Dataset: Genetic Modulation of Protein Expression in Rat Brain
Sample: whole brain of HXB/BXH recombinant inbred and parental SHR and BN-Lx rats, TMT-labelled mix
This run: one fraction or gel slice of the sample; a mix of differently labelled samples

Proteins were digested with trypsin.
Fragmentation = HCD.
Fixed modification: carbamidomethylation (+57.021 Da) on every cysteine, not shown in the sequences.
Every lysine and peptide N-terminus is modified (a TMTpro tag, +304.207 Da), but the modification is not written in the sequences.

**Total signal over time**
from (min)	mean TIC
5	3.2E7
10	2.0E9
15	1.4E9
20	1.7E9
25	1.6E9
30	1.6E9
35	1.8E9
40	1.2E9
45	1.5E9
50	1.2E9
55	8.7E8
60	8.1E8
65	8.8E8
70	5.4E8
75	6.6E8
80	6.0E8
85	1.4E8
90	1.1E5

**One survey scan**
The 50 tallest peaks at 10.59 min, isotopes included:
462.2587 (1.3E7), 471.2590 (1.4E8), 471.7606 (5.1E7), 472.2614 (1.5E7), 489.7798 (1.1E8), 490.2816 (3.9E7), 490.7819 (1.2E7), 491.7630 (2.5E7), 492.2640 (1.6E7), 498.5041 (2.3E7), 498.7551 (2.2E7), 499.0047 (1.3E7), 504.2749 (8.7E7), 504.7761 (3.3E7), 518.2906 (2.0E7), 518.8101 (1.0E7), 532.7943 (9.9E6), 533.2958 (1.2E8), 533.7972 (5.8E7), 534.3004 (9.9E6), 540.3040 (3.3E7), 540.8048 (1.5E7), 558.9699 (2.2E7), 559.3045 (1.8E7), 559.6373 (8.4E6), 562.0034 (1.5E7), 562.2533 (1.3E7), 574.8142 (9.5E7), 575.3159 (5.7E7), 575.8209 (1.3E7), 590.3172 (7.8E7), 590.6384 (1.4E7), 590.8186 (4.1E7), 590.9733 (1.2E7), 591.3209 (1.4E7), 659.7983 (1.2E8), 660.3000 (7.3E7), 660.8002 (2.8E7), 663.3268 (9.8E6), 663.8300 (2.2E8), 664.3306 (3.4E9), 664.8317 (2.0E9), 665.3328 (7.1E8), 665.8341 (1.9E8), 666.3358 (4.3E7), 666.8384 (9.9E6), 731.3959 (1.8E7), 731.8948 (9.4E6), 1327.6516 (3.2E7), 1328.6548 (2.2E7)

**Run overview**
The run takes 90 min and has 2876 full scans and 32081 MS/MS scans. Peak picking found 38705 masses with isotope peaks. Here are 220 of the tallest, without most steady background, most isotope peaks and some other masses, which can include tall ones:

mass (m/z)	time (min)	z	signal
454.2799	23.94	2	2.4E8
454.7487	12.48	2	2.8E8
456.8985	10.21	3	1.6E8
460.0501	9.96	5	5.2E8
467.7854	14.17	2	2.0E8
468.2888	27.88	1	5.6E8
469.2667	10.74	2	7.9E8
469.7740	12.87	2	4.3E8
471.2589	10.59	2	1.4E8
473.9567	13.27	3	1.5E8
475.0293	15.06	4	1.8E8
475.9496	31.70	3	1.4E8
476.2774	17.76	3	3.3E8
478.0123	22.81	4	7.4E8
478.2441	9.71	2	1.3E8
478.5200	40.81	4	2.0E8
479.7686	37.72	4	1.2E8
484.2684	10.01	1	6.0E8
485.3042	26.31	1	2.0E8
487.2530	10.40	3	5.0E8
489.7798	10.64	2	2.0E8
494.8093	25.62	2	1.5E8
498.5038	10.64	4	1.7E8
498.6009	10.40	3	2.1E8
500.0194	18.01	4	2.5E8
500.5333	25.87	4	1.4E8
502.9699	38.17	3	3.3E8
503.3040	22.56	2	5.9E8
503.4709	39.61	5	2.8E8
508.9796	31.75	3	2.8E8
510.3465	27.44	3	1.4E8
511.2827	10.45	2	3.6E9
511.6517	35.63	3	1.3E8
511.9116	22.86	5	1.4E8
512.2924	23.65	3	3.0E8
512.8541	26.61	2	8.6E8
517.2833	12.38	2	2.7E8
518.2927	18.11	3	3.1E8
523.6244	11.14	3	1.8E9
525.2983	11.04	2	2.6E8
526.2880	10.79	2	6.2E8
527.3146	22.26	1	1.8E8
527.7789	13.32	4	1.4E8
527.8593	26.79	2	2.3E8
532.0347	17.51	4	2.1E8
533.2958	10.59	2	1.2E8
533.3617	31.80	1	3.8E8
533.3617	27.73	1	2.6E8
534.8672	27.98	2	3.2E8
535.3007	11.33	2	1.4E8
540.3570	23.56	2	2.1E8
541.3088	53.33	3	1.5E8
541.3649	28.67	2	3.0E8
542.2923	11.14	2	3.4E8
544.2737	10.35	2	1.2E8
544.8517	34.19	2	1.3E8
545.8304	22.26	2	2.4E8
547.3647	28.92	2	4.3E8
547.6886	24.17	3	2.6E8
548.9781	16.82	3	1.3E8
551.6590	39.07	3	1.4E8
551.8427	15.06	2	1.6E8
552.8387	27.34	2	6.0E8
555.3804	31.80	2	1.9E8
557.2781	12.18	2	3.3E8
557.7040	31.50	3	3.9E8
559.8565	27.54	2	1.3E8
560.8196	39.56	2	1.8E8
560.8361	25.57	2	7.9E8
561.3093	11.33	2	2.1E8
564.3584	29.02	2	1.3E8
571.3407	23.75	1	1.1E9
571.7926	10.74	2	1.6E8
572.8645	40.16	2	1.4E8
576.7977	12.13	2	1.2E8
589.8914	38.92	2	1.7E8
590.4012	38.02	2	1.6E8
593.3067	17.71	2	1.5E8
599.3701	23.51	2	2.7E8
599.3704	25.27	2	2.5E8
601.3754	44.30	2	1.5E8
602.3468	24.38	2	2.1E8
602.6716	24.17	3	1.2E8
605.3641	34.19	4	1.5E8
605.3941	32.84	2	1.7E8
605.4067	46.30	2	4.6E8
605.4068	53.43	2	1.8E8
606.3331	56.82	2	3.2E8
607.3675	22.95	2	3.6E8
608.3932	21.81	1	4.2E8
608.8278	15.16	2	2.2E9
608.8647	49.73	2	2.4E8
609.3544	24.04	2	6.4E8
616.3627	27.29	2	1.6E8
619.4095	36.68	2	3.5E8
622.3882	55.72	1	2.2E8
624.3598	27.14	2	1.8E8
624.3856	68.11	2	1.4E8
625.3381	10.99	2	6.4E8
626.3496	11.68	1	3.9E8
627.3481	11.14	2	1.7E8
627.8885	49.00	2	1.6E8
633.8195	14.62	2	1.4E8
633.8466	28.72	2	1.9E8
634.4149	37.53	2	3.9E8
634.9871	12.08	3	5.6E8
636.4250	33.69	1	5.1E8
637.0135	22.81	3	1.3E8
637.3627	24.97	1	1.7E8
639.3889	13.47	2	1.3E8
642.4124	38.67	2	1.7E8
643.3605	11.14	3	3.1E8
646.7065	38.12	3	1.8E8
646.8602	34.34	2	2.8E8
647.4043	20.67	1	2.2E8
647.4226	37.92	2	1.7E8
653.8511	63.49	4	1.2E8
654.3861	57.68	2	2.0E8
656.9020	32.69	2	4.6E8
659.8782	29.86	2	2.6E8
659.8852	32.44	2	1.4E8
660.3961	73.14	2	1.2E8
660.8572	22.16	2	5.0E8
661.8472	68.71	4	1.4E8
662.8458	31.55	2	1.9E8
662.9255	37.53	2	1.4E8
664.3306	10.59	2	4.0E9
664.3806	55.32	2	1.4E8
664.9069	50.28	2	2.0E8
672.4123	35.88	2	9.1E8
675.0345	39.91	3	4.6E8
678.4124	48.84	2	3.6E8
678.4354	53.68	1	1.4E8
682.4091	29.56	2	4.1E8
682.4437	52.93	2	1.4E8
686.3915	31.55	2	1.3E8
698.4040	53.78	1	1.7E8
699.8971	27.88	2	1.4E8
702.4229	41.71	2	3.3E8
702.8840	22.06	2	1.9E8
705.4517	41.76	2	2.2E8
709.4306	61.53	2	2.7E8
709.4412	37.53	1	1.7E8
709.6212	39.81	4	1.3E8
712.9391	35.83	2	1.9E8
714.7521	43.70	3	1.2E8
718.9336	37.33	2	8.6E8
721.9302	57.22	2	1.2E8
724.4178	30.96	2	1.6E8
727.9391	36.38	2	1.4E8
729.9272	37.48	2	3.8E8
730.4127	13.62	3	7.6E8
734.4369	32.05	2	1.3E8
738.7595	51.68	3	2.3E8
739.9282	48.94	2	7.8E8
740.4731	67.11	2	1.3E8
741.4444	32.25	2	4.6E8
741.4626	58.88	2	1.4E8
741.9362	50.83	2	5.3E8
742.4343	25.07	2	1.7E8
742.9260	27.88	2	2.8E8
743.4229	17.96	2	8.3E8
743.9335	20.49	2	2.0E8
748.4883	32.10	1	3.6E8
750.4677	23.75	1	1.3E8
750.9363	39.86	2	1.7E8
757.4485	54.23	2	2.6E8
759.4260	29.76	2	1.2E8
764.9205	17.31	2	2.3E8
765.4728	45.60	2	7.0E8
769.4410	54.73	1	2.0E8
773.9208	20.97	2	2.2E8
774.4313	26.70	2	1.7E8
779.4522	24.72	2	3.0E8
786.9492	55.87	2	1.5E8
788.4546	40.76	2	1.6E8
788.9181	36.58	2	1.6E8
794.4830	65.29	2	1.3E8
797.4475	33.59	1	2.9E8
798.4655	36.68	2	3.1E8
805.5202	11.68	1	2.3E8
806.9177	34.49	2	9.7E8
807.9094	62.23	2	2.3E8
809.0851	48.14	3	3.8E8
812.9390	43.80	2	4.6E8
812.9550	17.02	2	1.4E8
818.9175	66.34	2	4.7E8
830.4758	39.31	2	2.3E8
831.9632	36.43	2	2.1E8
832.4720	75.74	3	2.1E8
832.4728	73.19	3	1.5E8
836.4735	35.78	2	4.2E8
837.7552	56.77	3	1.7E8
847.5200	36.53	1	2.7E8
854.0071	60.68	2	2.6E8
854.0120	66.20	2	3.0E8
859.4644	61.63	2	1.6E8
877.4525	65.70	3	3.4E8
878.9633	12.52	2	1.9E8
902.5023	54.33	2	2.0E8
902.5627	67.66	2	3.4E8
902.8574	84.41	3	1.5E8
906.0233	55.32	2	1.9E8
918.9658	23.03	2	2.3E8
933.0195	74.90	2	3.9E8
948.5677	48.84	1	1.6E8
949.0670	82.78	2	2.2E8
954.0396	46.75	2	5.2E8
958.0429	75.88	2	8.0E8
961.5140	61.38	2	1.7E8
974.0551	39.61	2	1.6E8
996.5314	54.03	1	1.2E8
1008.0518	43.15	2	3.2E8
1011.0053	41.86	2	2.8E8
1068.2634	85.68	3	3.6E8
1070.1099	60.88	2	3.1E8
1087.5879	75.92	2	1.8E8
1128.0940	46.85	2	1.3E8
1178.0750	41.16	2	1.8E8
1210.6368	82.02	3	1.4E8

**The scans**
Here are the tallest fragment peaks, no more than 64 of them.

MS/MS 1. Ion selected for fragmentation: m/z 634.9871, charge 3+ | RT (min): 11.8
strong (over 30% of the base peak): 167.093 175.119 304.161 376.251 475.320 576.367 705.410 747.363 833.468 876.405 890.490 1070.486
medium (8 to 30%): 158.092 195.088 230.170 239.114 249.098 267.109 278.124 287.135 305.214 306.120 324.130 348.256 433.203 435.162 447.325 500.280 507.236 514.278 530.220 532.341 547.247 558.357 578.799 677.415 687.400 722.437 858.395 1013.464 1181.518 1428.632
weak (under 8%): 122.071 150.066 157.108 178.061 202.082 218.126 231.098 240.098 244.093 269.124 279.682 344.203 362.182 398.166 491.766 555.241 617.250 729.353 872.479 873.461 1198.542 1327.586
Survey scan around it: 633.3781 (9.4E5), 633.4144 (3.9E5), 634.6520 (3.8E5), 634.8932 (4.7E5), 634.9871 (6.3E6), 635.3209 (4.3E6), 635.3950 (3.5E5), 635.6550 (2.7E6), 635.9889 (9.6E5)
Best hit: AVTEQGHELSNEER
How sure: very high, 99%
Source protein: 14-3-3 protein beta/alpha (Ywhab, P35213)
Interpreted peaks:
| m/z | ion |
|---|---|
| 157.11 | y1-H2O |
| 158.09 | y1-NH3 |
| 167.09 | internal-GH-CO |
| 175.12 | y1 |
| 195.09 | internal-GH |
| 202.08 | internal-SN |
| 231.10 | internal-TE |
| 239.11 | internal-HE-CO |
| 244.09 | internal-NE |
| 249.10 | internal-HE-H2O |
| 267.11 | internal-HE |
| 287.14 | y2-NH3 |
| 304.16 | y2 |
| 305.21 | intact tag |
| 306.12 | internal-GHE-H2O |
| 324.13 | internal-GHE |
| 348.26 | a1 |
| 376.25 | b1 |
| 433.20 | y3 |
| 447.33 | a2 |
| 475.32 | b2 |
| 507.24 | y8^2+ |
| 514.28 | b7^2+ |
| 530.22 | y4-NH3 |
| 547.25 | y4 |
| 558.36 | b3-H2O |
| 576.37 | b3 |
| 578.80 | b8^2+ |
| 617.25 | y5-NH3 |
| 677.42 | a4 |
| 687.40 | b4-H2O |
| 705.41 | b4 |
| 729.35 | y6-H2O |
| 747.36 | y6 |
| 833.47 | b5 |
| 858.40 | y7-H2O |
| 872.48 | b6-H2O |
| 873.46 | b6-NH3 |
| 876.41 | y7 |
| 890.49 | b6 |
| 1013.46 | y8 |
| 1070.49 | y9 |
| 1181.52 | y10-NH3 |
| 1198.54 | y10 |
| 1327.59 | y11 |
| 1428.63 | y12 |

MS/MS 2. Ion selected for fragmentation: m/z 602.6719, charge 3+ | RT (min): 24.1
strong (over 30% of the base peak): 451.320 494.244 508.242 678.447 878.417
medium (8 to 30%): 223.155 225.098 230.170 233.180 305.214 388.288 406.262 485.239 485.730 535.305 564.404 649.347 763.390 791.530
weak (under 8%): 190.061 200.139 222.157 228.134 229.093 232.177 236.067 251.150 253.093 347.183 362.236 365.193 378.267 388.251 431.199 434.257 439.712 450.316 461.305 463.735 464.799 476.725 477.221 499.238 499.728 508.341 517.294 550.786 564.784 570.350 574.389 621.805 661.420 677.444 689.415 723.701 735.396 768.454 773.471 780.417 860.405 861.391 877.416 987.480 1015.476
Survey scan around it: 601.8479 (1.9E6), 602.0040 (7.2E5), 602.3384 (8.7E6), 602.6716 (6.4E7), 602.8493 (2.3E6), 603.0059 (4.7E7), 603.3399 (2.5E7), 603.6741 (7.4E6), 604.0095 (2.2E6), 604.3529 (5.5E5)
Best hit: TENNDHINLK
How sure: very high, 99%
Source protein: Small ubiquitin-related modifier 2 (Sumo2, P61959)
Interpreted peaks:
| m/z | ion |
|---|---|
| 200.14 | internal-IN-CO |
| 223.16 | internal-HI-CO |
| 225.10 | internal-DH-CO |
| 228.13 | internal-IN |
| 229.09 | internal-NN |
| 251.15 | internal-HI |
| 253.09 | internal-DH |
| 305.21 | intact tag |
| 365.19 | internal-HIN |
| 378.27 | a1 |
| 406.26 | b1 |
| 451.32 | y1 |
| 464.80 | y5^2+ |
| 499.24 | b6-H2O^2+ |
| 499.73 | b6-NH3^2+ |
| 508.24 | b6^2+ |
| 517.29 | b2-H2O |
| 535.31 | b2 |
| 564.40 | y2 |
| 564.78 | b7^2+ |
| 621.81 | b8^2+ |
| 649.35 | b3 |
| 661.42 | y3-NH3 |
| 678.45 | y3 |
| 735.40 | a4 |
| 763.39 | b4 |
| 791.53 | y4 |
| 860.41 | b5-H2O |
| 861.39 | b5-NH3 |
| 878.42 | b5 |
| 987.48 | a6 |
| 1015.48 | b6 |

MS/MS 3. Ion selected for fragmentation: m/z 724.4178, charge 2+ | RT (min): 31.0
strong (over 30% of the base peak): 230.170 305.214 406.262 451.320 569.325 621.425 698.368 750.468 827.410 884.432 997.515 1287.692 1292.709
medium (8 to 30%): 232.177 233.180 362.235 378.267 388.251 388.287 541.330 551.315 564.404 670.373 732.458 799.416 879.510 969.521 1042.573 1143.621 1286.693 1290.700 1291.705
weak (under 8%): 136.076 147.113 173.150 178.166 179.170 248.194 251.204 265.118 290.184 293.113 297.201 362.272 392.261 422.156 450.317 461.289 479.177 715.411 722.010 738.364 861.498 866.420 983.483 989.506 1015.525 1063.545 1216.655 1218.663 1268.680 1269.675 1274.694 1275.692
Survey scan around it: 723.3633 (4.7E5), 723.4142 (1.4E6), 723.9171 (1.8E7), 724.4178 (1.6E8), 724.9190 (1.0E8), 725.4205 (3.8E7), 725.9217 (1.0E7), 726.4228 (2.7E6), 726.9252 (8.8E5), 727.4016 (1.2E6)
Best hit: TYEEGLK
How sure: very high, 99%
Source protein: Stress-induced-phosphoprotein 1 (Stip1, O35814)
Interpreted peaks:
| m/z | ion |
|---|---|
| 136.08 | imm Y |
| 265.12 | internal-YE-CO |
| 293.11 | internal-YE |
| 305.21 | intact tag |
| 378.27 | a1 |
| 406.26 | b1 |
| 422.16 | internal-YEE |
| 451.32 | y1 |
| 479.18 | internal-YEEG |
| 541.33 | a2 |
| 551.32 | b2-H2O |
| 564.40 | y2 |
| 569.33 | b2 |
| 621.43 | y3 |
| 670.37 | a3 |
| 698.37 | b3 |
| 715.41 | prec-H2O^2+ |
| 732.46 | y4-H2O |
| 750.47 | y4 |
| 799.42 | a4 |
| 827.41 | b4 |
| 861.50 | y5-H2O |
| 866.42 | b5-H2O |
| 879.51 | y5 |
| 884.43 | b5 |
| 969.52 | a6 |
| 997.52 | b6 |
| 1042.57 | y6 |

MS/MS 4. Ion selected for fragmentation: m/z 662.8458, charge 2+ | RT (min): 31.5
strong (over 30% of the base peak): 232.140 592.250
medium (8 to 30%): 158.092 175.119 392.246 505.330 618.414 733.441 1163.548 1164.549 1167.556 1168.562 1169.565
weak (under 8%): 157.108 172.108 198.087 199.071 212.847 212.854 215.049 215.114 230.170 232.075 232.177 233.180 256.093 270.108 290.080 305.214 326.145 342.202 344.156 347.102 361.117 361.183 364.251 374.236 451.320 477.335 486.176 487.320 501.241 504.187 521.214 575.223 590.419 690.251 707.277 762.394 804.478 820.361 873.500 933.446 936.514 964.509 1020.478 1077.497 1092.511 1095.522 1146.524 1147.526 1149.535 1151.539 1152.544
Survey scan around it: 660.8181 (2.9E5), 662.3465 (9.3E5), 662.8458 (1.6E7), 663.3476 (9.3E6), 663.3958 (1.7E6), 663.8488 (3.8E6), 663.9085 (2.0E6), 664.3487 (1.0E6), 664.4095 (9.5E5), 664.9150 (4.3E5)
Best hit: SLLDACEGR
How sure: very high, 99%
Source protein: Spectrin beta chain (Sptbn1, A6JQC5)
Interpreted peaks:
| m/z | ion |
|---|---|
| 157.11 | y1-H2O |
| 158.09 | y1-NH3 |
| 175.12 | y1 |
| 215.11 | y2-NH3 |
| 232.08 | internal-AC |
| 232.14 | y2 |
| 290.08 | internal-CE |
| 305.21 | intact tag |
| 342.20 | internal-LLD |
| 344.16 | y3-NH3 |
| 347.10 | internal-DAC |
| 361.12 | internal-ACE |
| 361.18 | y3 |
| 364.25 | a1 |
| 392.25 | b1 |
| 477.34 | a2 |
| 487.32 | b2-H2O |
| 504.19 | y4-NH3 |
| 505.33 | b2 |
| 521.21 | y4 |
| 575.22 | y5-NH3 |
| 590.42 | a3 |
| 592.25 | y5 |
| 618.41 | b3 |
| 690.25 | y6-NH3 |
| 707.28 | y6 |
| 733.44 | b4 |
| 804.48 | b5 |
| 820.36 | y7 |
| 933.45 | y8 |
| 936.51 | a6 |
| 964.51 | b6 |

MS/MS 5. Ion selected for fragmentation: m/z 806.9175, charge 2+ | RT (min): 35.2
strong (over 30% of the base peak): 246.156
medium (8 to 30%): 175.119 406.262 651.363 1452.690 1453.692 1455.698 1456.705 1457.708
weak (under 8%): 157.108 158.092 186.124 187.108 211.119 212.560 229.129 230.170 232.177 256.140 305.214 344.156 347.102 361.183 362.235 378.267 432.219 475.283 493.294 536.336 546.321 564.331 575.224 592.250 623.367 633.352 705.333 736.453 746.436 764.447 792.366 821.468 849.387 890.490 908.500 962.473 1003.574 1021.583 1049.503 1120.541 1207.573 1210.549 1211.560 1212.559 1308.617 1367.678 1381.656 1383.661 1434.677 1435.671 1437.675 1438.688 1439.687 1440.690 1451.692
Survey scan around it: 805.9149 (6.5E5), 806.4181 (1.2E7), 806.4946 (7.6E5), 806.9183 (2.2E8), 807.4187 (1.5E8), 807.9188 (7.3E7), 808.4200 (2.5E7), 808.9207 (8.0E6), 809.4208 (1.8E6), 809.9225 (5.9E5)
Best hit: TSASIGSLCADAR
How sure: very high, 99%
Source protein: Myelin proteolipid protein (Plp1, P60203)
Interpreted peaks:
| m/z | ion |
|---|---|
| 157.11 | y1-H2O |
| 158.09 | y1-NH3 |
| 175.12 | y1 |
| 229.13 | y2-NH3 |
| 246.16 | y2 |
| 305.21 | intact tag |
| 344.16 | y3-NH3 |
| 347.10 | internal-CAD |
| 361.18 | y3 |
| 378.27 | a1 |
| 406.26 | b1 |
| 432.22 | y4 |
| 475.28 | b2-H2O |
| 493.29 | b2 |
| 536.34 | a3 |
| 546.32 | b3-H2O |
| 564.33 | b3 |
| 575.22 | y5-NH3 |
| 592.25 | y5 |
| 623.37 | a4 |
| 633.35 | b4-H2O |
| 651.36 | b4 |
| 705.33 | y6 |
| 736.45 | a5 |
| 746.44 | b5-H2O |
| 764.45 | b5 |
| 792.37 | y7 |
| 821.47 | b6 |
| 849.39 | y8 |
| 890.49 | b7-H2O |
| 908.50 | b7 |
| 962.47 | y9 |
| 1003.57 | b8-H2O |
| 1021.58 | b8 |
| 1049.50 | y10 |
| 1120.54 | y11 |
| 1207.57 | y12 |
| 1367.68 | b11 |

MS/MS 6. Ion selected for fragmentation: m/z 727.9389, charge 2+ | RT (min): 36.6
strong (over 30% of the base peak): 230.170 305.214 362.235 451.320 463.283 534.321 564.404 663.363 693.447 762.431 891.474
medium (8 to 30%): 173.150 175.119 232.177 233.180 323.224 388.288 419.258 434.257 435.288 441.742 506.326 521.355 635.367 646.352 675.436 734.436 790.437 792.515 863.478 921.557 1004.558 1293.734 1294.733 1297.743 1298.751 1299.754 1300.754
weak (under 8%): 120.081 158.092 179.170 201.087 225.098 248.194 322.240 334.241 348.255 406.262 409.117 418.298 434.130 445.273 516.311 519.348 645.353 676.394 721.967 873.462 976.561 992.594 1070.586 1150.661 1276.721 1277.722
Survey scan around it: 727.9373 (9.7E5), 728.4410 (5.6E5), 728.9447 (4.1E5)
Best hit: TGAELDIK
How sure: high, 95%
Source protein: Microtubule-associated protein 1B (Map1b, P15205)
Interpreted peaks:
| m/z | ion |
|---|---|
| 201.09 | internal-AE |
| 305.21 | intact tag |
| 406.26 | b1 |
| 435.29 | a2 |
| 445.27 | b2-H2O |
| 451.32 | y1 |
| 463.28 | b2 |
| 506.33 | a3 |
| 516.31 | b3-H2O |
| 534.32 | b3 |
| 564.40 | y2 |
| 635.37 | a4 |
| 645.35 | b4-H2O |
| 663.36 | b4 |
| 792.52 | y4 |
| 863.48 | a6 |
| 873.46 | b6-H2O |
| 891.47 | b6 |
| 921.56 | y5 |
| 976.56 | a7 |
| 992.59 | y6 |
| 1004.56 | b7 |

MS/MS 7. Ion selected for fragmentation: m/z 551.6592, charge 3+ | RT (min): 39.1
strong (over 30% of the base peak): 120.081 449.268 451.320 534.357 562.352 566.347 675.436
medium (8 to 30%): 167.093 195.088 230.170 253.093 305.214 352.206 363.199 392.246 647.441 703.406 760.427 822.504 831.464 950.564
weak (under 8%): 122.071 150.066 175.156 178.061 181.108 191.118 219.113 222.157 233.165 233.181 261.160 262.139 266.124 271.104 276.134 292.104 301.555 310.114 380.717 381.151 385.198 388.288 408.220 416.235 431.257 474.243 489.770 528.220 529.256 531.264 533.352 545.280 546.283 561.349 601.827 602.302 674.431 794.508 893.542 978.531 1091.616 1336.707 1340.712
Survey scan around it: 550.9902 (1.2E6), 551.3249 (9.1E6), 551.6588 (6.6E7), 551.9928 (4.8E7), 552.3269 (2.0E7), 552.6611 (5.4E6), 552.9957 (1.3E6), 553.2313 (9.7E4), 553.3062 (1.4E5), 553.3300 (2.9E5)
Best hit: SGIIFAGHDK
How sure: very high, 99%
Source protein: Limbic system-associated membrane protein (Lsamp, Q62813)
Interpreted peaks:
| m/z | ion |
|---|---|
| 120.08 | imm F |
| 167.09 | internal-GH-CO |
| 191.12 | internal-FA-CO |
| 195.09 | internal-GH |
| 219.11 | internal-FA |
| 233.17 | internal-IF-CO |
| 253.09 | internal-HD |
| 261.16 | internal-IF |
| 266.12 | internal-AGH |
| 276.13 | internal-FAG |
| 305.21 | intact tag |
| 310.11 | internal-GHD |
| 352.21 | y3^2+ |
| 380.72 | y4^2+ |
| 381.15 | internal-AGHD |
| 392.25 | b1 |
| 416.24 | y5^2+ |
| 431.26 | b2-H2O |
| 449.27 | b2 |
| 451.32 | y1 |
| 489.77 | y6^2+ |
| 534.36 | a3 |
| 562.35 | b3 |
| 566.35 | y2 |
| 601.83 | b9^2+ |
| 647.44 | a4 |
| 675.44 | b4 |
| 703.41 | y3 |
| 760.43 | y4 |
| 794.51 | a5 |
| 822.50 | b5 |
| 831.46 | y5 |
| 893.54 | b6 |
| 950.56 | b7 |
| 978.53 | y6 |
| 1091.62 | y7 |

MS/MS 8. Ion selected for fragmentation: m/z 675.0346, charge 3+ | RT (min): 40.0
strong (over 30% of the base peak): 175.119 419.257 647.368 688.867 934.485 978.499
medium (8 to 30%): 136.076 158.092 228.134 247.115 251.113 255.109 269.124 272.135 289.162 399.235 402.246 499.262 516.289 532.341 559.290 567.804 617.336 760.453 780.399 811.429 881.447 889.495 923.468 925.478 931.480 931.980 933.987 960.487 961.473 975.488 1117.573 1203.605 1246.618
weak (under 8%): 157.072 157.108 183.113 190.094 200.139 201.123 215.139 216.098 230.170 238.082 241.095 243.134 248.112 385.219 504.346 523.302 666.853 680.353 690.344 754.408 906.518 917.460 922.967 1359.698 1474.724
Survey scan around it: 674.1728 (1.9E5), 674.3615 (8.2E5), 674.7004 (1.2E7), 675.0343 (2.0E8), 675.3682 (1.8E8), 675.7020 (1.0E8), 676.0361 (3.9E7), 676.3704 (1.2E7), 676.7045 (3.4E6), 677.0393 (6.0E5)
Best hit: NLDIERPTYTNLNR
How sure: very high, 99%
Source protein: Tubulin alpha-1A chain (Tuba1a, P68370) (or a close relative)
Interpreted peaks:
| m/z | ion |
|---|---|
| 136.08 | imm Y |
| 157.11 | y1-H2O |
| 158.09 | y1-NH3 |
| 175.12 | y1 |
| 200.14 | internal-NL-CO |
| 215.14 | internal-IE-CO |
| 216.10 | internal-TN |
| 228.13 | internal-NL |
| 243.13 | internal-IE |
| 272.14 | y2-NH3 |
| 289.16 | y2 |
| 385.22 | y3-NH3 |
| 399.24 | internal-IER |
| 402.25 | y3 |
| 419.26 | b1 |
| 499.26 | y4-NH3 |
| 504.35 | a2 |
| 516.29 | y4 |
| 523.30 | b6^2+ |
| 532.34 | b2 |
| 559.29 | y9-NH3^2+ |
| 567.80 | y9^2+ |
| 617.34 | y5 |
| 647.37 | b3 |
| 680.35 | y11-NH3^2+ |
| 688.87 | y11^2+ |
| 690.34 | internal-PTYTNL |
| 754.41 | b10^2+ |
| 760.45 | b4 |
| 780.40 | y6 |
| 811.43 | b11^2+ |
| 881.45 | y7 |
| 889.50 | b5 |
| 960.49 | y8-H2O |
| 961.47 | y8-NH3 |
| 978.50 | y8 |
| 1117.57 | y9-NH3 |
| 1246.62 | y10-NH3 |
| 1359.70 | y11-NH3 |
| 1474.72 | y12-NH3 |

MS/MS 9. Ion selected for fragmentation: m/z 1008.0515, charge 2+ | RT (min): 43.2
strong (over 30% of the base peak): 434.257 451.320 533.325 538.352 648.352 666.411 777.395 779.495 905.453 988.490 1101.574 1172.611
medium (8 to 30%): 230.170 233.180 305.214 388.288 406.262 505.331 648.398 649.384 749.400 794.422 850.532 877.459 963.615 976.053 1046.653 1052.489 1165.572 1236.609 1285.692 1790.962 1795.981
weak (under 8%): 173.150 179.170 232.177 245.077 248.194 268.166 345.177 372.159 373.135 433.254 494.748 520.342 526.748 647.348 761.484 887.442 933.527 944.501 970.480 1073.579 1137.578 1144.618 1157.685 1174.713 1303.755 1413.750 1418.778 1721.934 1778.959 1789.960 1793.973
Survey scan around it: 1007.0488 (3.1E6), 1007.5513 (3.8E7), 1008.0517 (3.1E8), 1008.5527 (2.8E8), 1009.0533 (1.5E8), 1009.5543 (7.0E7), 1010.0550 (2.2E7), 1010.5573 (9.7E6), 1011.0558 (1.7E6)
Best hit: EVDEQM[Oxidation]LAIQSK
How sure: very high, 99%
Source protein: Tubulin beta-3 chain (Tubb3, Q4QRB4)
Interpreted peaks:
| m/z | ion |
|---|---|
| 245.08 | internal-DE |
| 305.21 | intact tag |
| 373.14 | internal-DEQ |
| 406.26 | a1 |
| 434.26 | b1 |
| 451.32 | y1 |
| 505.33 | a2 |
| 520.34 | y2-H2O |
| 533.33 | b2 |
| 538.35 | y2 |
| 648.35 | b3 |
| 648.40 | y3-H2O |
| 649.38 | y3-NH3 |
| 666.41 | y3 |
| 749.40 | a4 |
| 761.48 | y4-H2O |
| 777.40 | b4 |
| 779.50 | y4 |
| 850.53 | y5 |
| 877.46 | a5 |
| 887.44 | b5-H2O |
| 905.45 | b5 |
| 963.62 | y6 |
| 976.05 | prec-CH4SO^2+ |
| 988.49 | b6-CH4SO |
| 1046.65 | y7-CH4SO |
| 1052.49 | b6 |
| 1101.57 | b7-CH4SO |
| 1137.58 | a7 |
| 1165.57 | b7 |
| 1172.61 | b8-CH4SO |
| 1174.71 | y8-CH4SO |
| 1236.61 | b8 |
| 1285.69 | b9-CH4SO |
| 1303.76 | y9-CH4SO |
| 1413.75 | b10-CH4SO |
| 1418.78 | y10-CH4SO |

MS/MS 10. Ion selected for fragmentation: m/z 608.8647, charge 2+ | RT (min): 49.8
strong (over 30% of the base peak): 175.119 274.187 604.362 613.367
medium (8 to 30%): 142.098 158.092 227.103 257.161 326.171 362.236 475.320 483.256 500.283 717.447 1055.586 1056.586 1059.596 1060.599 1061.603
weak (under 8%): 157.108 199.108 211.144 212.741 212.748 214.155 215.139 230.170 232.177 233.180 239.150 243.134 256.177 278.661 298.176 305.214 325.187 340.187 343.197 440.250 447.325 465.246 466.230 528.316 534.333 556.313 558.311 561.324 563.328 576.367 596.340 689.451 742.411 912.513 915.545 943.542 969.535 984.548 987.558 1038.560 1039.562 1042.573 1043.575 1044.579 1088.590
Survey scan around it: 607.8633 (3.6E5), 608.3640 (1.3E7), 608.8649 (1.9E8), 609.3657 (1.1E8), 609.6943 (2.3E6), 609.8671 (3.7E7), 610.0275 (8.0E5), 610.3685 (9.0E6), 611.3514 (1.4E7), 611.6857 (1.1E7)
Best hit: GIEIPEVR
How sure: very high, 99%
Source protein: Dihydrolipoyl dehydrogenase, mitochondrial (Dld, Q6P6R2)
Interpreted peaks:
| m/z | ion |
|---|---|
| 157.11 | y1-H2O |
| 158.09 | y1-NH3 |
| 175.12 | y1 |
| 199.11 | internal-PE-CO |
| 211.14 | internal-IP |
| 215.14 | internal-IE-CO |
| 227.10 | internal-PE |
| 243.13 | internal-IE |
| 256.18 | y2-H2O |
| 257.16 | y2-NH3 |
| 274.19 | y2 |
| 305.21 | intact tag |
| 326.17 | internal-PEV |
| 340.19 | internal-EIP |
| 362.24 | b1 |
| 447.33 | a2 |
| 475.32 | b2 |
| 483.26 | y4-NH3 |
| 500.28 | y4 |
| 576.37 | a3 |
| 596.34 | y5-NH3 |
| 604.36 | b3 |
| 613.37 | y5 |
| 689.45 | a4 |
| 717.45 | b4 |
| 742.41 | y6 |
| 915.55 | a6 |
| 943.54 | b6 |

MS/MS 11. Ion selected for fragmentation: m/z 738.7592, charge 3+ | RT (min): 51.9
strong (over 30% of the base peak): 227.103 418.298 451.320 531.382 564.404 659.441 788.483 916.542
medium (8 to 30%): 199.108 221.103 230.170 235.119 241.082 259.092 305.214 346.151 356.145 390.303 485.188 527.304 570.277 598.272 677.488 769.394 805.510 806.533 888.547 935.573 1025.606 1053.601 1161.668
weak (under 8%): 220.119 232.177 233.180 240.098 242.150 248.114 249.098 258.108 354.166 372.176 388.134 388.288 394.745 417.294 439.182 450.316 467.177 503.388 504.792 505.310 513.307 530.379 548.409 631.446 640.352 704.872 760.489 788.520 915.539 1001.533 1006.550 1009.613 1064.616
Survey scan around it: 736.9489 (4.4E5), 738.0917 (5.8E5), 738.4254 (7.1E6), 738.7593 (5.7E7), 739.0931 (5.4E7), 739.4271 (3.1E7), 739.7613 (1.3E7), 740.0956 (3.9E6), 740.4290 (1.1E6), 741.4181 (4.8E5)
Best hit: LIQEQHPEEELIK
How sure: very high, 99%
Source protein: Spectrin alpha chain, non-erythrocytic 1 (Sptan1, P16086)
Interpreted peaks:
| m/z | ion |
|---|---|
| 199.11 | internal-PE-CO |
| 227.10 | internal-PE |
| 235.12 | internal-HP |
| 240.10 | internal-QE-H2O |
| 241.08 | internal-EE-H2O |
| 242.15 | internal-IQ |
| 258.11 | internal-QE |
| 259.09 | internal-EE |
| 305.21 | intact tag |
| 354.17 | internal-EEL-H2O |
| 356.15 | internal-PEE |
| 372.18 | internal-EEL |
| 388.13 | internal-EEE |
| 390.30 | a1 |
| 418.30 | b1 |
| 451.32 | y1 |
| 485.19 | internal-PEEE |
| 503.39 | a2 |
| 527.30 | b6^2+ |
| 531.38 | b2 |
| 564.40 | y2 |
| 598.27 | internal-PEEEL |
| 631.45 | a3 |
| 640.35 | b8^2+ |
| 659.44 | b3 |
| 677.49 | y3 |
| 704.87 | b9^2+ |
| 760.49 | a4 |
| 769.39 | b10^2+ |
| 788.48 | b4 |
| 788.52 | y4-H2O |
| 806.53 | y4 |
| 888.55 | a5 |
| 916.54 | b5 |
| 935.57 | y5 |
| 1025.61 | a6 |
| 1053.60 | b6 |
| 1064.62 | y6 |
| 1161.67 | y7 |

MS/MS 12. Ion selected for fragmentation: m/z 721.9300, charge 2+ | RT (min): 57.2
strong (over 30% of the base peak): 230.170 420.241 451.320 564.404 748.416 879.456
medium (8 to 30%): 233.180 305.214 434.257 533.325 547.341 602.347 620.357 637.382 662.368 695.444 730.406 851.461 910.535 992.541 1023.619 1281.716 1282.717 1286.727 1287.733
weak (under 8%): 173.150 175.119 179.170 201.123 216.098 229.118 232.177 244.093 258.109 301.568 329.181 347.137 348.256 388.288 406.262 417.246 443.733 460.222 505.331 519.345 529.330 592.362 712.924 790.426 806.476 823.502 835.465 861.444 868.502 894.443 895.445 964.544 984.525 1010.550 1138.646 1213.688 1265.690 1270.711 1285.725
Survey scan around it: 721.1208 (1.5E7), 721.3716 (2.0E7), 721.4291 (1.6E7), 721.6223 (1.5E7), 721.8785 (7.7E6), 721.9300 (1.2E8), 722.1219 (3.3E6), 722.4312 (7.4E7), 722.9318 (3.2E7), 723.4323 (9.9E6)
Best hit: DLSQMLK
How sure: high, 95%
Runners-up: DLSQMIK (very low, 5%)
Mass alone cannot separate the I and L versions.
Source protein: Syntaxin-binding protein 1 (Stxbp1, P61765) (or a close relative)
Interpreted peaks (top candidate):
| m/z | ion |
|---|---|
| 201.12 | internal-LS |
| 216.10 | internal-SQ |
| 305.21 | intact tag |
| 329.18 | internal-LSQ |
| 347.14 | internal-SQM |
| 420.24 | b1 |
| 451.32 | y1 |
| 460.22 | internal-LSQM |
| 505.33 | a2 |
| 533.33 | b2 |
| 564.40 | y2 |
| 592.36 | a3 |
| 602.35 | b3-H2O |
| 620.36 | b3 |
| 695.44 | y3 |
| 712.92 | prec-H2O^2+ |
| 730.41 | b4-H2O |
| 748.42 | b4 |
| 806.48 | y4-NH3 |
| 823.50 | y4 |
| 851.46 | a5 |
| 861.44 | b5-H2O |
| 879.46 | b5 |
| 910.54 | y5 |
| 964.54 | a6 |
| 992.54 | b6 |
| 1023.62 | y6 |

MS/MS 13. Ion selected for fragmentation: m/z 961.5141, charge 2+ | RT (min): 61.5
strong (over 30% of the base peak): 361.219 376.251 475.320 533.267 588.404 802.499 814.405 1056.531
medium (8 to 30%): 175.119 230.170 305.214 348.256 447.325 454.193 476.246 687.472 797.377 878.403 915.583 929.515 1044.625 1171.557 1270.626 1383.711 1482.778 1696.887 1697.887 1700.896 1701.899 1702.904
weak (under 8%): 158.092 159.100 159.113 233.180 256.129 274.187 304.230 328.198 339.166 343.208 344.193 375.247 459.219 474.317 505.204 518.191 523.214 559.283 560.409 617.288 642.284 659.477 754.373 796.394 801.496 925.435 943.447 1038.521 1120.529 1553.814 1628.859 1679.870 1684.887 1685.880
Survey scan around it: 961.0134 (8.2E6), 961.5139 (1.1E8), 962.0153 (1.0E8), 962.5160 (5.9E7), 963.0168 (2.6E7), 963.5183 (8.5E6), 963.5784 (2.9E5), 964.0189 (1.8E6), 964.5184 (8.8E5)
Best hit: AVLVDLEPGTM[Oxidation]DSVR
How sure: very high, 98%
Source protein: Tubulin beta-4B chain (Tubb4b, Q6P9T8)
Interpreted peaks:
| m/z | ion |
|---|---|
| 158.09 | y1-NH3 |
| 175.12 | y1 |
| 256.13 | internal-PGT |
| 274.19 | y2 |
| 305.21 | intact tag |
| 343.21 | y3-H2O |
| 344.19 | y3-NH3 |
| 348.26 | a1 |
| 361.22 | y3 |
| 376.25 | b1 |
| 447.33 | a2 |
| 459.22 | y4-NH3 |
| 475.32 | b2 |
| 476.25 | y4 |
| 518.19 | internal-PGTM[Oxidation]D |
| 559.28 | y5-CH4SO |
| 560.41 | a3 |
| 588.40 | b3 |
| 659.48 | a4 |
| 687.47 | b4 |
| 802.50 | b5 |
| 814.41 | y8-CH4SO |
| 878.40 | y8 |
| 915.58 | b6 |
| 929.52 | prec-CH4SO^2+ |
| 943.45 | y9-CH4SO |
| 1044.63 | b7 |
| 1056.53 | y10-CH4SO |
| 1120.53 | y10 |
| 1171.56 | y11-CH4SO |
| 1270.63 | y12-CH4SO |
| 1383.71 | y13-CH4SO |
| 1482.78 | y14-CH4SO |

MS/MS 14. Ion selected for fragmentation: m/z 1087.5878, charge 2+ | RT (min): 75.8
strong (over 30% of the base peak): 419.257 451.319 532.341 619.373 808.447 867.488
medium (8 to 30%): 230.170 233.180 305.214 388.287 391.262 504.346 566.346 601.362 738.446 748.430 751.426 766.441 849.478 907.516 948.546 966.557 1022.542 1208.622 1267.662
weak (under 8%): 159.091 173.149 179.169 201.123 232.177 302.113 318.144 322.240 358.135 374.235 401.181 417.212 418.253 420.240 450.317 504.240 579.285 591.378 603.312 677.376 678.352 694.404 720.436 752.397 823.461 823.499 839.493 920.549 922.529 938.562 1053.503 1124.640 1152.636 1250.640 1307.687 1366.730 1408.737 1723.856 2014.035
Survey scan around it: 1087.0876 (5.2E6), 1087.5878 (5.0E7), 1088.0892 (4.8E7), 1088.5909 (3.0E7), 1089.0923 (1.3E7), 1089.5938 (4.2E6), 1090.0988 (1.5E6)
Best hit: NISFTVWDVGGQDK
How sure: very high, 99%
Source protein: ADP-ribosylation factor 1 (Arf1, P84079) (or a close relative)
Interpreted peaks:
| m/z | ion |
|---|---|
| 159.09 | imm W |
| 201.12 | internal-IS |
| 302.11 | internal-WD |
| 305.21 | intact tag |
| 358.14 | internal-GGQD |
| 391.26 | a1 |
| 401.18 | internal-VWD |
| 419.26 | b1 |
| 451.32 | y1 |
| 504.35 | a2 |
| 532.34 | b2 |
| 566.35 | y2 |
| 591.38 | a3 |
| 601.36 | b3-H2O |
| 619.37 | b3 |
| 677.38 | y3-NH3 |
| 694.40 | y3 |
| 738.45 | a4 |
| 748.43 | b4-H2O |
| 751.43 | y4 |
| 766.44 | b4 |
| 808.45 | y5 |
| 839.49 | a5 |
| 849.48 | b5-H2O |
| 867.49 | b5 |
| 907.52 | y6 |
| 938.56 | a6 |
| 948.55 | b6-H2O |
| 966.56 | b6 |
| 1022.54 | y7 |
| 1124.64 | a7 |
| 1152.64 | b7 |
| 1208.62 | y8 |
| 1250.64 | b8-NH3 |
| 1267.66 | b8 |
| 1307.69 | y9 |
| 1366.73 | b9 |
| 1408.74 | y10 |
| 1723.86 | b13 |

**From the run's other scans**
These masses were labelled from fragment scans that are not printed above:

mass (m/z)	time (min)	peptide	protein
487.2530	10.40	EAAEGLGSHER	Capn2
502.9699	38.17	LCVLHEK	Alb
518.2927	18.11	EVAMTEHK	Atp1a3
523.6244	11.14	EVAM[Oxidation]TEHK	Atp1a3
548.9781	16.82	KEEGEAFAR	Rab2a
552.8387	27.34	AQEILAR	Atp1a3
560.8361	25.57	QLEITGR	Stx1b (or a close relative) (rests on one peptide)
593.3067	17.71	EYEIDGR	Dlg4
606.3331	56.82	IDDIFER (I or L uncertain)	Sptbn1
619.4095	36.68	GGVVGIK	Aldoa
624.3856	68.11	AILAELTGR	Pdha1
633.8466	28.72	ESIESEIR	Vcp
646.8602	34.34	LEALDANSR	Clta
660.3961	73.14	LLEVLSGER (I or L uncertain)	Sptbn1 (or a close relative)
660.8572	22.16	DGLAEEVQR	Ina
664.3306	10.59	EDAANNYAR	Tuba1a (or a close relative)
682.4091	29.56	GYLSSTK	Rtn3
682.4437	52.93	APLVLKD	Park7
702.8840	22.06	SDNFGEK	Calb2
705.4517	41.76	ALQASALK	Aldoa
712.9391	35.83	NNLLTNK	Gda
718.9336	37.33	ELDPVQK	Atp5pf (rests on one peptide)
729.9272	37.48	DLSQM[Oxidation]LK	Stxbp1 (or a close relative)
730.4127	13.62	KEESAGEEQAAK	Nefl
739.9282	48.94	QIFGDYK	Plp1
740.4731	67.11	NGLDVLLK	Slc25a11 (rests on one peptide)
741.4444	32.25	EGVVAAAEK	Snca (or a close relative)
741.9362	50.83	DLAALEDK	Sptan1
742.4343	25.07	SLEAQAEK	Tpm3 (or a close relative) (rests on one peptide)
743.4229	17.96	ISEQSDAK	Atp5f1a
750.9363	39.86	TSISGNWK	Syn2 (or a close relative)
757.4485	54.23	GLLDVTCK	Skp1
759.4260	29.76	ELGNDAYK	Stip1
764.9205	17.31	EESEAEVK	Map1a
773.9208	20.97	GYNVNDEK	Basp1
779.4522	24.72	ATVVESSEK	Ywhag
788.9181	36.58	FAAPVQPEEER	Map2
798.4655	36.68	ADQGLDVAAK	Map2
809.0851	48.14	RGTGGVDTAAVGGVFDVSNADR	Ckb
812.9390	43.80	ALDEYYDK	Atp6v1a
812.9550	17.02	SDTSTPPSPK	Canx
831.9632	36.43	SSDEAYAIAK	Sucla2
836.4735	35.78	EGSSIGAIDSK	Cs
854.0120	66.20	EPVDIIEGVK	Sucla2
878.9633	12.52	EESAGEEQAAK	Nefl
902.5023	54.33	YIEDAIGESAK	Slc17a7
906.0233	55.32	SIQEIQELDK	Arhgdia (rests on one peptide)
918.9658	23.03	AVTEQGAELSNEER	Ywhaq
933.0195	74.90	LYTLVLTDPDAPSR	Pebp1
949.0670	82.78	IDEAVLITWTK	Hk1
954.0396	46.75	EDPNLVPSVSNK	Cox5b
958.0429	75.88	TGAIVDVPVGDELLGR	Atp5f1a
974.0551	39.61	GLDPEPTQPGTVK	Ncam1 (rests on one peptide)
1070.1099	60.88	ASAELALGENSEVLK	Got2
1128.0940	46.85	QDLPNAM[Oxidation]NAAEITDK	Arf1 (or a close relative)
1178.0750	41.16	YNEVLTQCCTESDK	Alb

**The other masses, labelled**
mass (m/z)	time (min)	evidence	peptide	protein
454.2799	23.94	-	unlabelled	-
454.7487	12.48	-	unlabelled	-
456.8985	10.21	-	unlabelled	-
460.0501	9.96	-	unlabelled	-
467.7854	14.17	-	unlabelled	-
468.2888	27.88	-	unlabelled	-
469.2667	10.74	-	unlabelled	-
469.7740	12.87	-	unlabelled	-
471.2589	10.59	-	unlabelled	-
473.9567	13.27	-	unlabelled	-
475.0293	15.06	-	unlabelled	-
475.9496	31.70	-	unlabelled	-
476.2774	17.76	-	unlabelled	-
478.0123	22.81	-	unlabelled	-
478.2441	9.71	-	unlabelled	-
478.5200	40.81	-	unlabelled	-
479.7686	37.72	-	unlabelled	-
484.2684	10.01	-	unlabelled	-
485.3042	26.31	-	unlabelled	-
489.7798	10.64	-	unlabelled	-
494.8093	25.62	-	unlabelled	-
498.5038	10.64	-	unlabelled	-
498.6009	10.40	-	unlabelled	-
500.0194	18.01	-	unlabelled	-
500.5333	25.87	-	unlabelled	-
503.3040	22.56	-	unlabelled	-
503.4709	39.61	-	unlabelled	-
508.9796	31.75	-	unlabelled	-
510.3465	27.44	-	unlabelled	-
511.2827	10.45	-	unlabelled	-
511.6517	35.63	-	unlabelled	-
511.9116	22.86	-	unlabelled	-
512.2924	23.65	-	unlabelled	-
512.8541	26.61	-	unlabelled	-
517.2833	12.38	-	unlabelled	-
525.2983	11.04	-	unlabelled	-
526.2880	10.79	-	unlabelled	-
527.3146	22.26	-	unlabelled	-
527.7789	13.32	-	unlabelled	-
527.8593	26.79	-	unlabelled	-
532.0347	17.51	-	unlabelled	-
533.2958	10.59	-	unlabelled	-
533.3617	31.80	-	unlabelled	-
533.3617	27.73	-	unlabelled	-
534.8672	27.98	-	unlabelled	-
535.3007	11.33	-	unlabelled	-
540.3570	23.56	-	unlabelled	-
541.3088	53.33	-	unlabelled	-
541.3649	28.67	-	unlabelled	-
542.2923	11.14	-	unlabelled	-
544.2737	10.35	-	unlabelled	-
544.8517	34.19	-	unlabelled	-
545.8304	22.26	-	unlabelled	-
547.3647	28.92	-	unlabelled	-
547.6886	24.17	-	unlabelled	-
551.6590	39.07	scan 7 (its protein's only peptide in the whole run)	SGIIFAGHDK	Lsamp (rests on one peptide)
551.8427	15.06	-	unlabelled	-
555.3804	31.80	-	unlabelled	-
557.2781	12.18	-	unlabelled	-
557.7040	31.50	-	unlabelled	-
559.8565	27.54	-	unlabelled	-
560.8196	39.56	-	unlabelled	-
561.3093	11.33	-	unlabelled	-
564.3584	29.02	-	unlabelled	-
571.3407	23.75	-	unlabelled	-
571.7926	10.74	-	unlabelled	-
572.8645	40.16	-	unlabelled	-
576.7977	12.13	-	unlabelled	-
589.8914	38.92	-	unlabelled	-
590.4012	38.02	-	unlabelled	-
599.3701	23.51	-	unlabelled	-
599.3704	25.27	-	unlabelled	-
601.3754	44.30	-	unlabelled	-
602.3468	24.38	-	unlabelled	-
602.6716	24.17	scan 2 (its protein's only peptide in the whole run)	TENNDHINLK	Sumo2 (rests on one peptide)
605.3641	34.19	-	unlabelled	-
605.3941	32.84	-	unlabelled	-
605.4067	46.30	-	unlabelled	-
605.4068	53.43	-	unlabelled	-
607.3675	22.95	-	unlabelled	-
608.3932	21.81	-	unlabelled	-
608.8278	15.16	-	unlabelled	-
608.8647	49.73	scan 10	GIEIPEVR	Dld
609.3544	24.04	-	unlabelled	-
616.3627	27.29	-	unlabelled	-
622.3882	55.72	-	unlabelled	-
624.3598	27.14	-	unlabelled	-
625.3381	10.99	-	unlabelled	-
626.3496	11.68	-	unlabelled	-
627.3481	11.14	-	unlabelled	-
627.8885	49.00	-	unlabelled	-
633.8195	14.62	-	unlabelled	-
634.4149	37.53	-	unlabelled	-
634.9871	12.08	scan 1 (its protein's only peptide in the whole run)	AVTEQGHELSNEER	Ywhab (rests on one peptide)
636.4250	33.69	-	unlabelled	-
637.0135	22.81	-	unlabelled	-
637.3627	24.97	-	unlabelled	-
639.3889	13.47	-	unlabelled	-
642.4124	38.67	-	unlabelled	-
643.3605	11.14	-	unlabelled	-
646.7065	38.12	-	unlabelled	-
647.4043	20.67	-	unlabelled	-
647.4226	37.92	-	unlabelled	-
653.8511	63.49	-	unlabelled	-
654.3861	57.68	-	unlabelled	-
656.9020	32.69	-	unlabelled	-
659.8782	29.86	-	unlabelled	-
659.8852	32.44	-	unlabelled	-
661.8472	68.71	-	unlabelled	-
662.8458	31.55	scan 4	SLLDACEGR	Sptbn1
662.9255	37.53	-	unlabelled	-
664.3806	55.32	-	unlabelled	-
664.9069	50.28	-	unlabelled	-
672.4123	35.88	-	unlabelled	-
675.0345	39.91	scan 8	NLDIERPTYTNLNR	Tuba1a (or a close relative)
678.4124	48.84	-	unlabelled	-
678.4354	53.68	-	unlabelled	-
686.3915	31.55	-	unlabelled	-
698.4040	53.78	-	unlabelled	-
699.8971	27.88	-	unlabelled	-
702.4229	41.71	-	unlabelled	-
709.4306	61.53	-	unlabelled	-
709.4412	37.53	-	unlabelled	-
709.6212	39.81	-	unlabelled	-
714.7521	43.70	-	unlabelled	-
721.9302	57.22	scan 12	DLSQMLK	Stxbp1 (or a close relative)
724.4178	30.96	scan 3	TYEEGLK	Stip1
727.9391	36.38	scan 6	TGAELDIK	Map1b
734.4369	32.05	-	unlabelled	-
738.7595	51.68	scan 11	LIQEQHPEEELIK	Sptan1
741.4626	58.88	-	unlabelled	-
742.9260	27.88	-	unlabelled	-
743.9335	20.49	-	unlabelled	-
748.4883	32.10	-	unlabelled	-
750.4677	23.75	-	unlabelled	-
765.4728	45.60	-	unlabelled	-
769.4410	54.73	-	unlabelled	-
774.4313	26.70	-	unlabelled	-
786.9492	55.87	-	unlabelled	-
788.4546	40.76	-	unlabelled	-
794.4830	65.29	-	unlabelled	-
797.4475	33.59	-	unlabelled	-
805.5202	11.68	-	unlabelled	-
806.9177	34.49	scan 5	TSASIGSLCADAR	Plp1
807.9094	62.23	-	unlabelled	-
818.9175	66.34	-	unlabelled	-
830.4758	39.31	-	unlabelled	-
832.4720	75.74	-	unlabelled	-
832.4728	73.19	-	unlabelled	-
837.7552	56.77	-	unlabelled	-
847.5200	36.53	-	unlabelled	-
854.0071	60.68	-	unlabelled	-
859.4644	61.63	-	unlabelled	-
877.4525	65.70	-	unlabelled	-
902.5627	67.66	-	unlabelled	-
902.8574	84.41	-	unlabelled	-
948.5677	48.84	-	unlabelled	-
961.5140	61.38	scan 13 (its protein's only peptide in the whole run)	AVLVDLEPGTM[Oxidation]DSVR	Tubb4b (rests on one peptide)
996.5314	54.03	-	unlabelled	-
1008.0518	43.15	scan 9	EVDEQM[Oxidation]LAIQSK	Tubb3
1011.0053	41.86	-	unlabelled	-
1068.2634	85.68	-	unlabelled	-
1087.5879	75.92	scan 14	NISFTVWDVGGQDK	Arf1 (or a close relative)
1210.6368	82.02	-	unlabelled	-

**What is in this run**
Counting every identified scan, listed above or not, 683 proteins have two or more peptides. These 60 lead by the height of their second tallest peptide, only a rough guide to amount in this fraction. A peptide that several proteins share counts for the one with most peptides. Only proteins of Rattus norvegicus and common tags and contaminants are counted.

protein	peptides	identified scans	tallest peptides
ATP synthase F(1) complex subunit alpha, mitochondrial (Atp5f1a, P15999)	9	29	1.4E9 8.3E8 8.0E8
Myelin proteolipid protein (Plp1, P60203)	4	37	9.7E8 7.8E8 1.2E6
Sodium/potassium-transporting ATPase subunit alpha-3 (Atp1a3, P06687)	6	19	1.8E9 6.0E8 7.5E6
Heat shock cognate 71 kDa protein (Hspa8, P63018)	6	29	6.1E8 5.0E8 3.0E7
Tubulin alpha-1A chain (Tuba1a, P68370) (or a close relative)	7	30	4.0E9 4.6E8 8.9E7
Spectrin alpha chain, non-erythrocytic 1 (Sptan1, P16086)	15	41	5.3E8 2.3E8 9.6E7
Fructose-bisphosphate aldolase A (Aldoa, P05065)	6	16	3.5E8 2.2E8 4.9E6
Succinate--CoA ligase [ADP-forming] subunit beta, mitochondrial (Sucla2, A0A8I6A1U8)	4	11	3.0E8 2.1E8 2.6E6
Spectrin beta chain (Sptbn1, A6JQC5)	17	45	3.2E8 1.9E8 1.2E8
Neurofilament light polypeptide (Nefl, P19527)	8	22	7.6E8 1.9E8 8.4E7
Albumin (Alb, P02770)	12	31	3.3E8 1.8E8 7.4E7
14-3-3 protein theta (Ywhaq, P68255)	5	16	2.3E8 1.7E8 6.3E6
Microtubule-associated protein 2 (Map2, P15146)	7	15	3.1E8 1.6E8 1.7E7
ATP synthase F(1) complex catalytic subunit beta, mitochondrial (Atp5f1b, P10719)	5	25	4.7E8 1.3E8 5.4E7
ADP-ribosylation factor 1 (Arf1, P84079) (or a close relative)	2	21	1.8E8 1.3E8
Dihydropyrimidinase-related protein 2 (Dpysl2, A0A8I6ANE0)	4	46	4.8E8 1.2E8 1.2E8
Neurofilament medium polypeptide (Nefm, P12839)	5	20	3.8E8 1.2E8 2.3E7
Stress-induced-phosphoprotein 1 (Stip1, O35814)	2	5	1.6E8 1.2E8
Microtubule-associated protein 1A (Map1a, P34926)	11	18	2.3E8 9.5E7 5.0E7
Actin, cytoplasmic 2 (Actg1, P63259) (or a close relative)	7	20	1.1E8 8.7E7 1.4E7
Sodium/potassium-transporting ATPase subunit alpha-2 (Atp1a2, P06686)	8	22	1.2E8 8.6E7 1.2E7
Hemoglobin subunit beta-1 (Hbb, P02091)	5	27	3.9E8 8.3E7 3.3E6
Parkinson disease protein 7 homolog (Park7, O88767)	3	8	1.4E8 8.1E7 1.4E6
Reticulon-3 (Rtn3, Q6RJR6)	5	8	4.1E8 7.7E7 2.0E7
Cytochrome c oxidase subunit 5B, mitochondrial (Cox5b, P12075)	2	23	5.2E8 6.4E7
V-type proton ATPase 116 kDa subunit a 1 (Atp6v0a1, P25286)	7	15	8.9E7 5.5E7 2.0E7
Ubiquitin conjugating enzyme E2 V1 (Ube2v1l1, A0ABK0LZ33)	3	13	1.3E8 5.5E7 1.6E6
Ras-related protein Rab-7a (Rab7a, P09527)	3	7	5.6E7 5.2E7 6.6E5
Calreticulin (Calr, P18418)	2	4	7.6E7 5.2E7
Fructose-bisphosphate aldolase C (Aldoc, P09117)	8	11	7.0E7 4.8E7 7.6E6
Dynamin-1 (Dnm1, P21575)	5	10	1.2E8 4.7E7 6.9E6
Glutaminase kidney isoform, mitochondrial (Gls, P13264)	3	5	1.1E8 4.6E7 2.4E7
Calretinin (Calb2, P47728)	2	10	1.9E8 4.5E7
Septin-5 (Septin5, Q9JJM9)	2	3	4.8E7 4.4E7
Caskin-1 (Caskin1, Q8VHK2)	4	6	9.0E7 4.2E7 2.3E6
Calnexin (Canx, P35565)	3	11	1.4E8 4.1E7 2.7E6
Tenascin-R (Tnr, Q05546)	5	8	1.1E8 3.9E7 1.7E6
Myelin basic protein (Mbp, P02688)	4	15	5.0E7 3.8E7 1.2E6
Nipsnap homolog 1 (Nipsnap1, A0A8I6ALY8)	2	9	8.9E7 3.5E7
Fascin (Fscn1, P85845)	5	7	1.5E8 3.5E7 1.2E7
Breast carcinoma-amplified sequence 1 homolog (Bcas1, Q3ZB98)	2	6	9.1E7 3.4E7
Microtubule-associated protein 1B (Map1b, P15205)	2	3	1.4E8 3.4E7
Mitochondrial import receptor subunit TOM70 (Tomm70, Q75Q39)	2	4	1.7E8 3.3E7
Tubulin beta-3 chain (Tubb3, Q4QRB4)	9	45	3.2E8 3.2E7 1.5E7
Solute carrier family 12 member 5 (Slc12a5, Q63633)	6	13	4.5E7 3.2E7 1.9E7
Spectrin beta chain, non-erythrocytic 2 (Sptbn2, Q9QWN8)	8	19	4.6E7 3.0E7 1.2E7
Amphiphysin (Amph, O08838)	4	13	4.7E7 2.9E7 1.8E7
Brain abundant, membrane attached signal protein 1 (Basp1, A0ABK0LPS0)	2	8	2.2E8 2.9E7
Vinculin (Vcl, P85972)	2	4	3.9E7 2.9E7
Plectin (Plec, P30427)	18	34	3.9E7 2.8E7 2.0E7
Ankyrin 2 (Ank2, A0A0G2KAS9)	9	15	2.7E7 2.7E7 2.0E7
14-3-3 protein gamma (Ywhag, P61983)	3	15	3.0E8 2.7E7 1.9E7
Ephexin-1 (Ngef, Q5BKC9)	3	6	4.3E7 2.7E7 7.7E5
Heat shock protein HSP 90-alpha (Hsp90aa1, P82995)	7	10	2.9E7 2.6E7 1.3E7
Citrate synthase, mitochondrial (Cs, Q8VHF5)	3	17	4.2E8 2.5E7 3.1E6
Transgelin (Tagln, P31232)	4	7	4.0E7 2.5E7 1.1E7
Lamin B2 (Lmnb2, D3ZLC1)	3	7	3.1E7 2.5E7 1.1E7
Cytoplasmic dynein 1 heavy chain 1 (Dync1h1, P38650)	12	23	8.8E7 2.4E7 1.7E7
Aminopeptidase (Npepps, F1M9V7)	4	11	3.1E7 2.4E7 1.5E7
Aspartate aminotransferase, mitochondrial (Got2, P00507)	6	31	3.1E8 2.2E7 1.9E6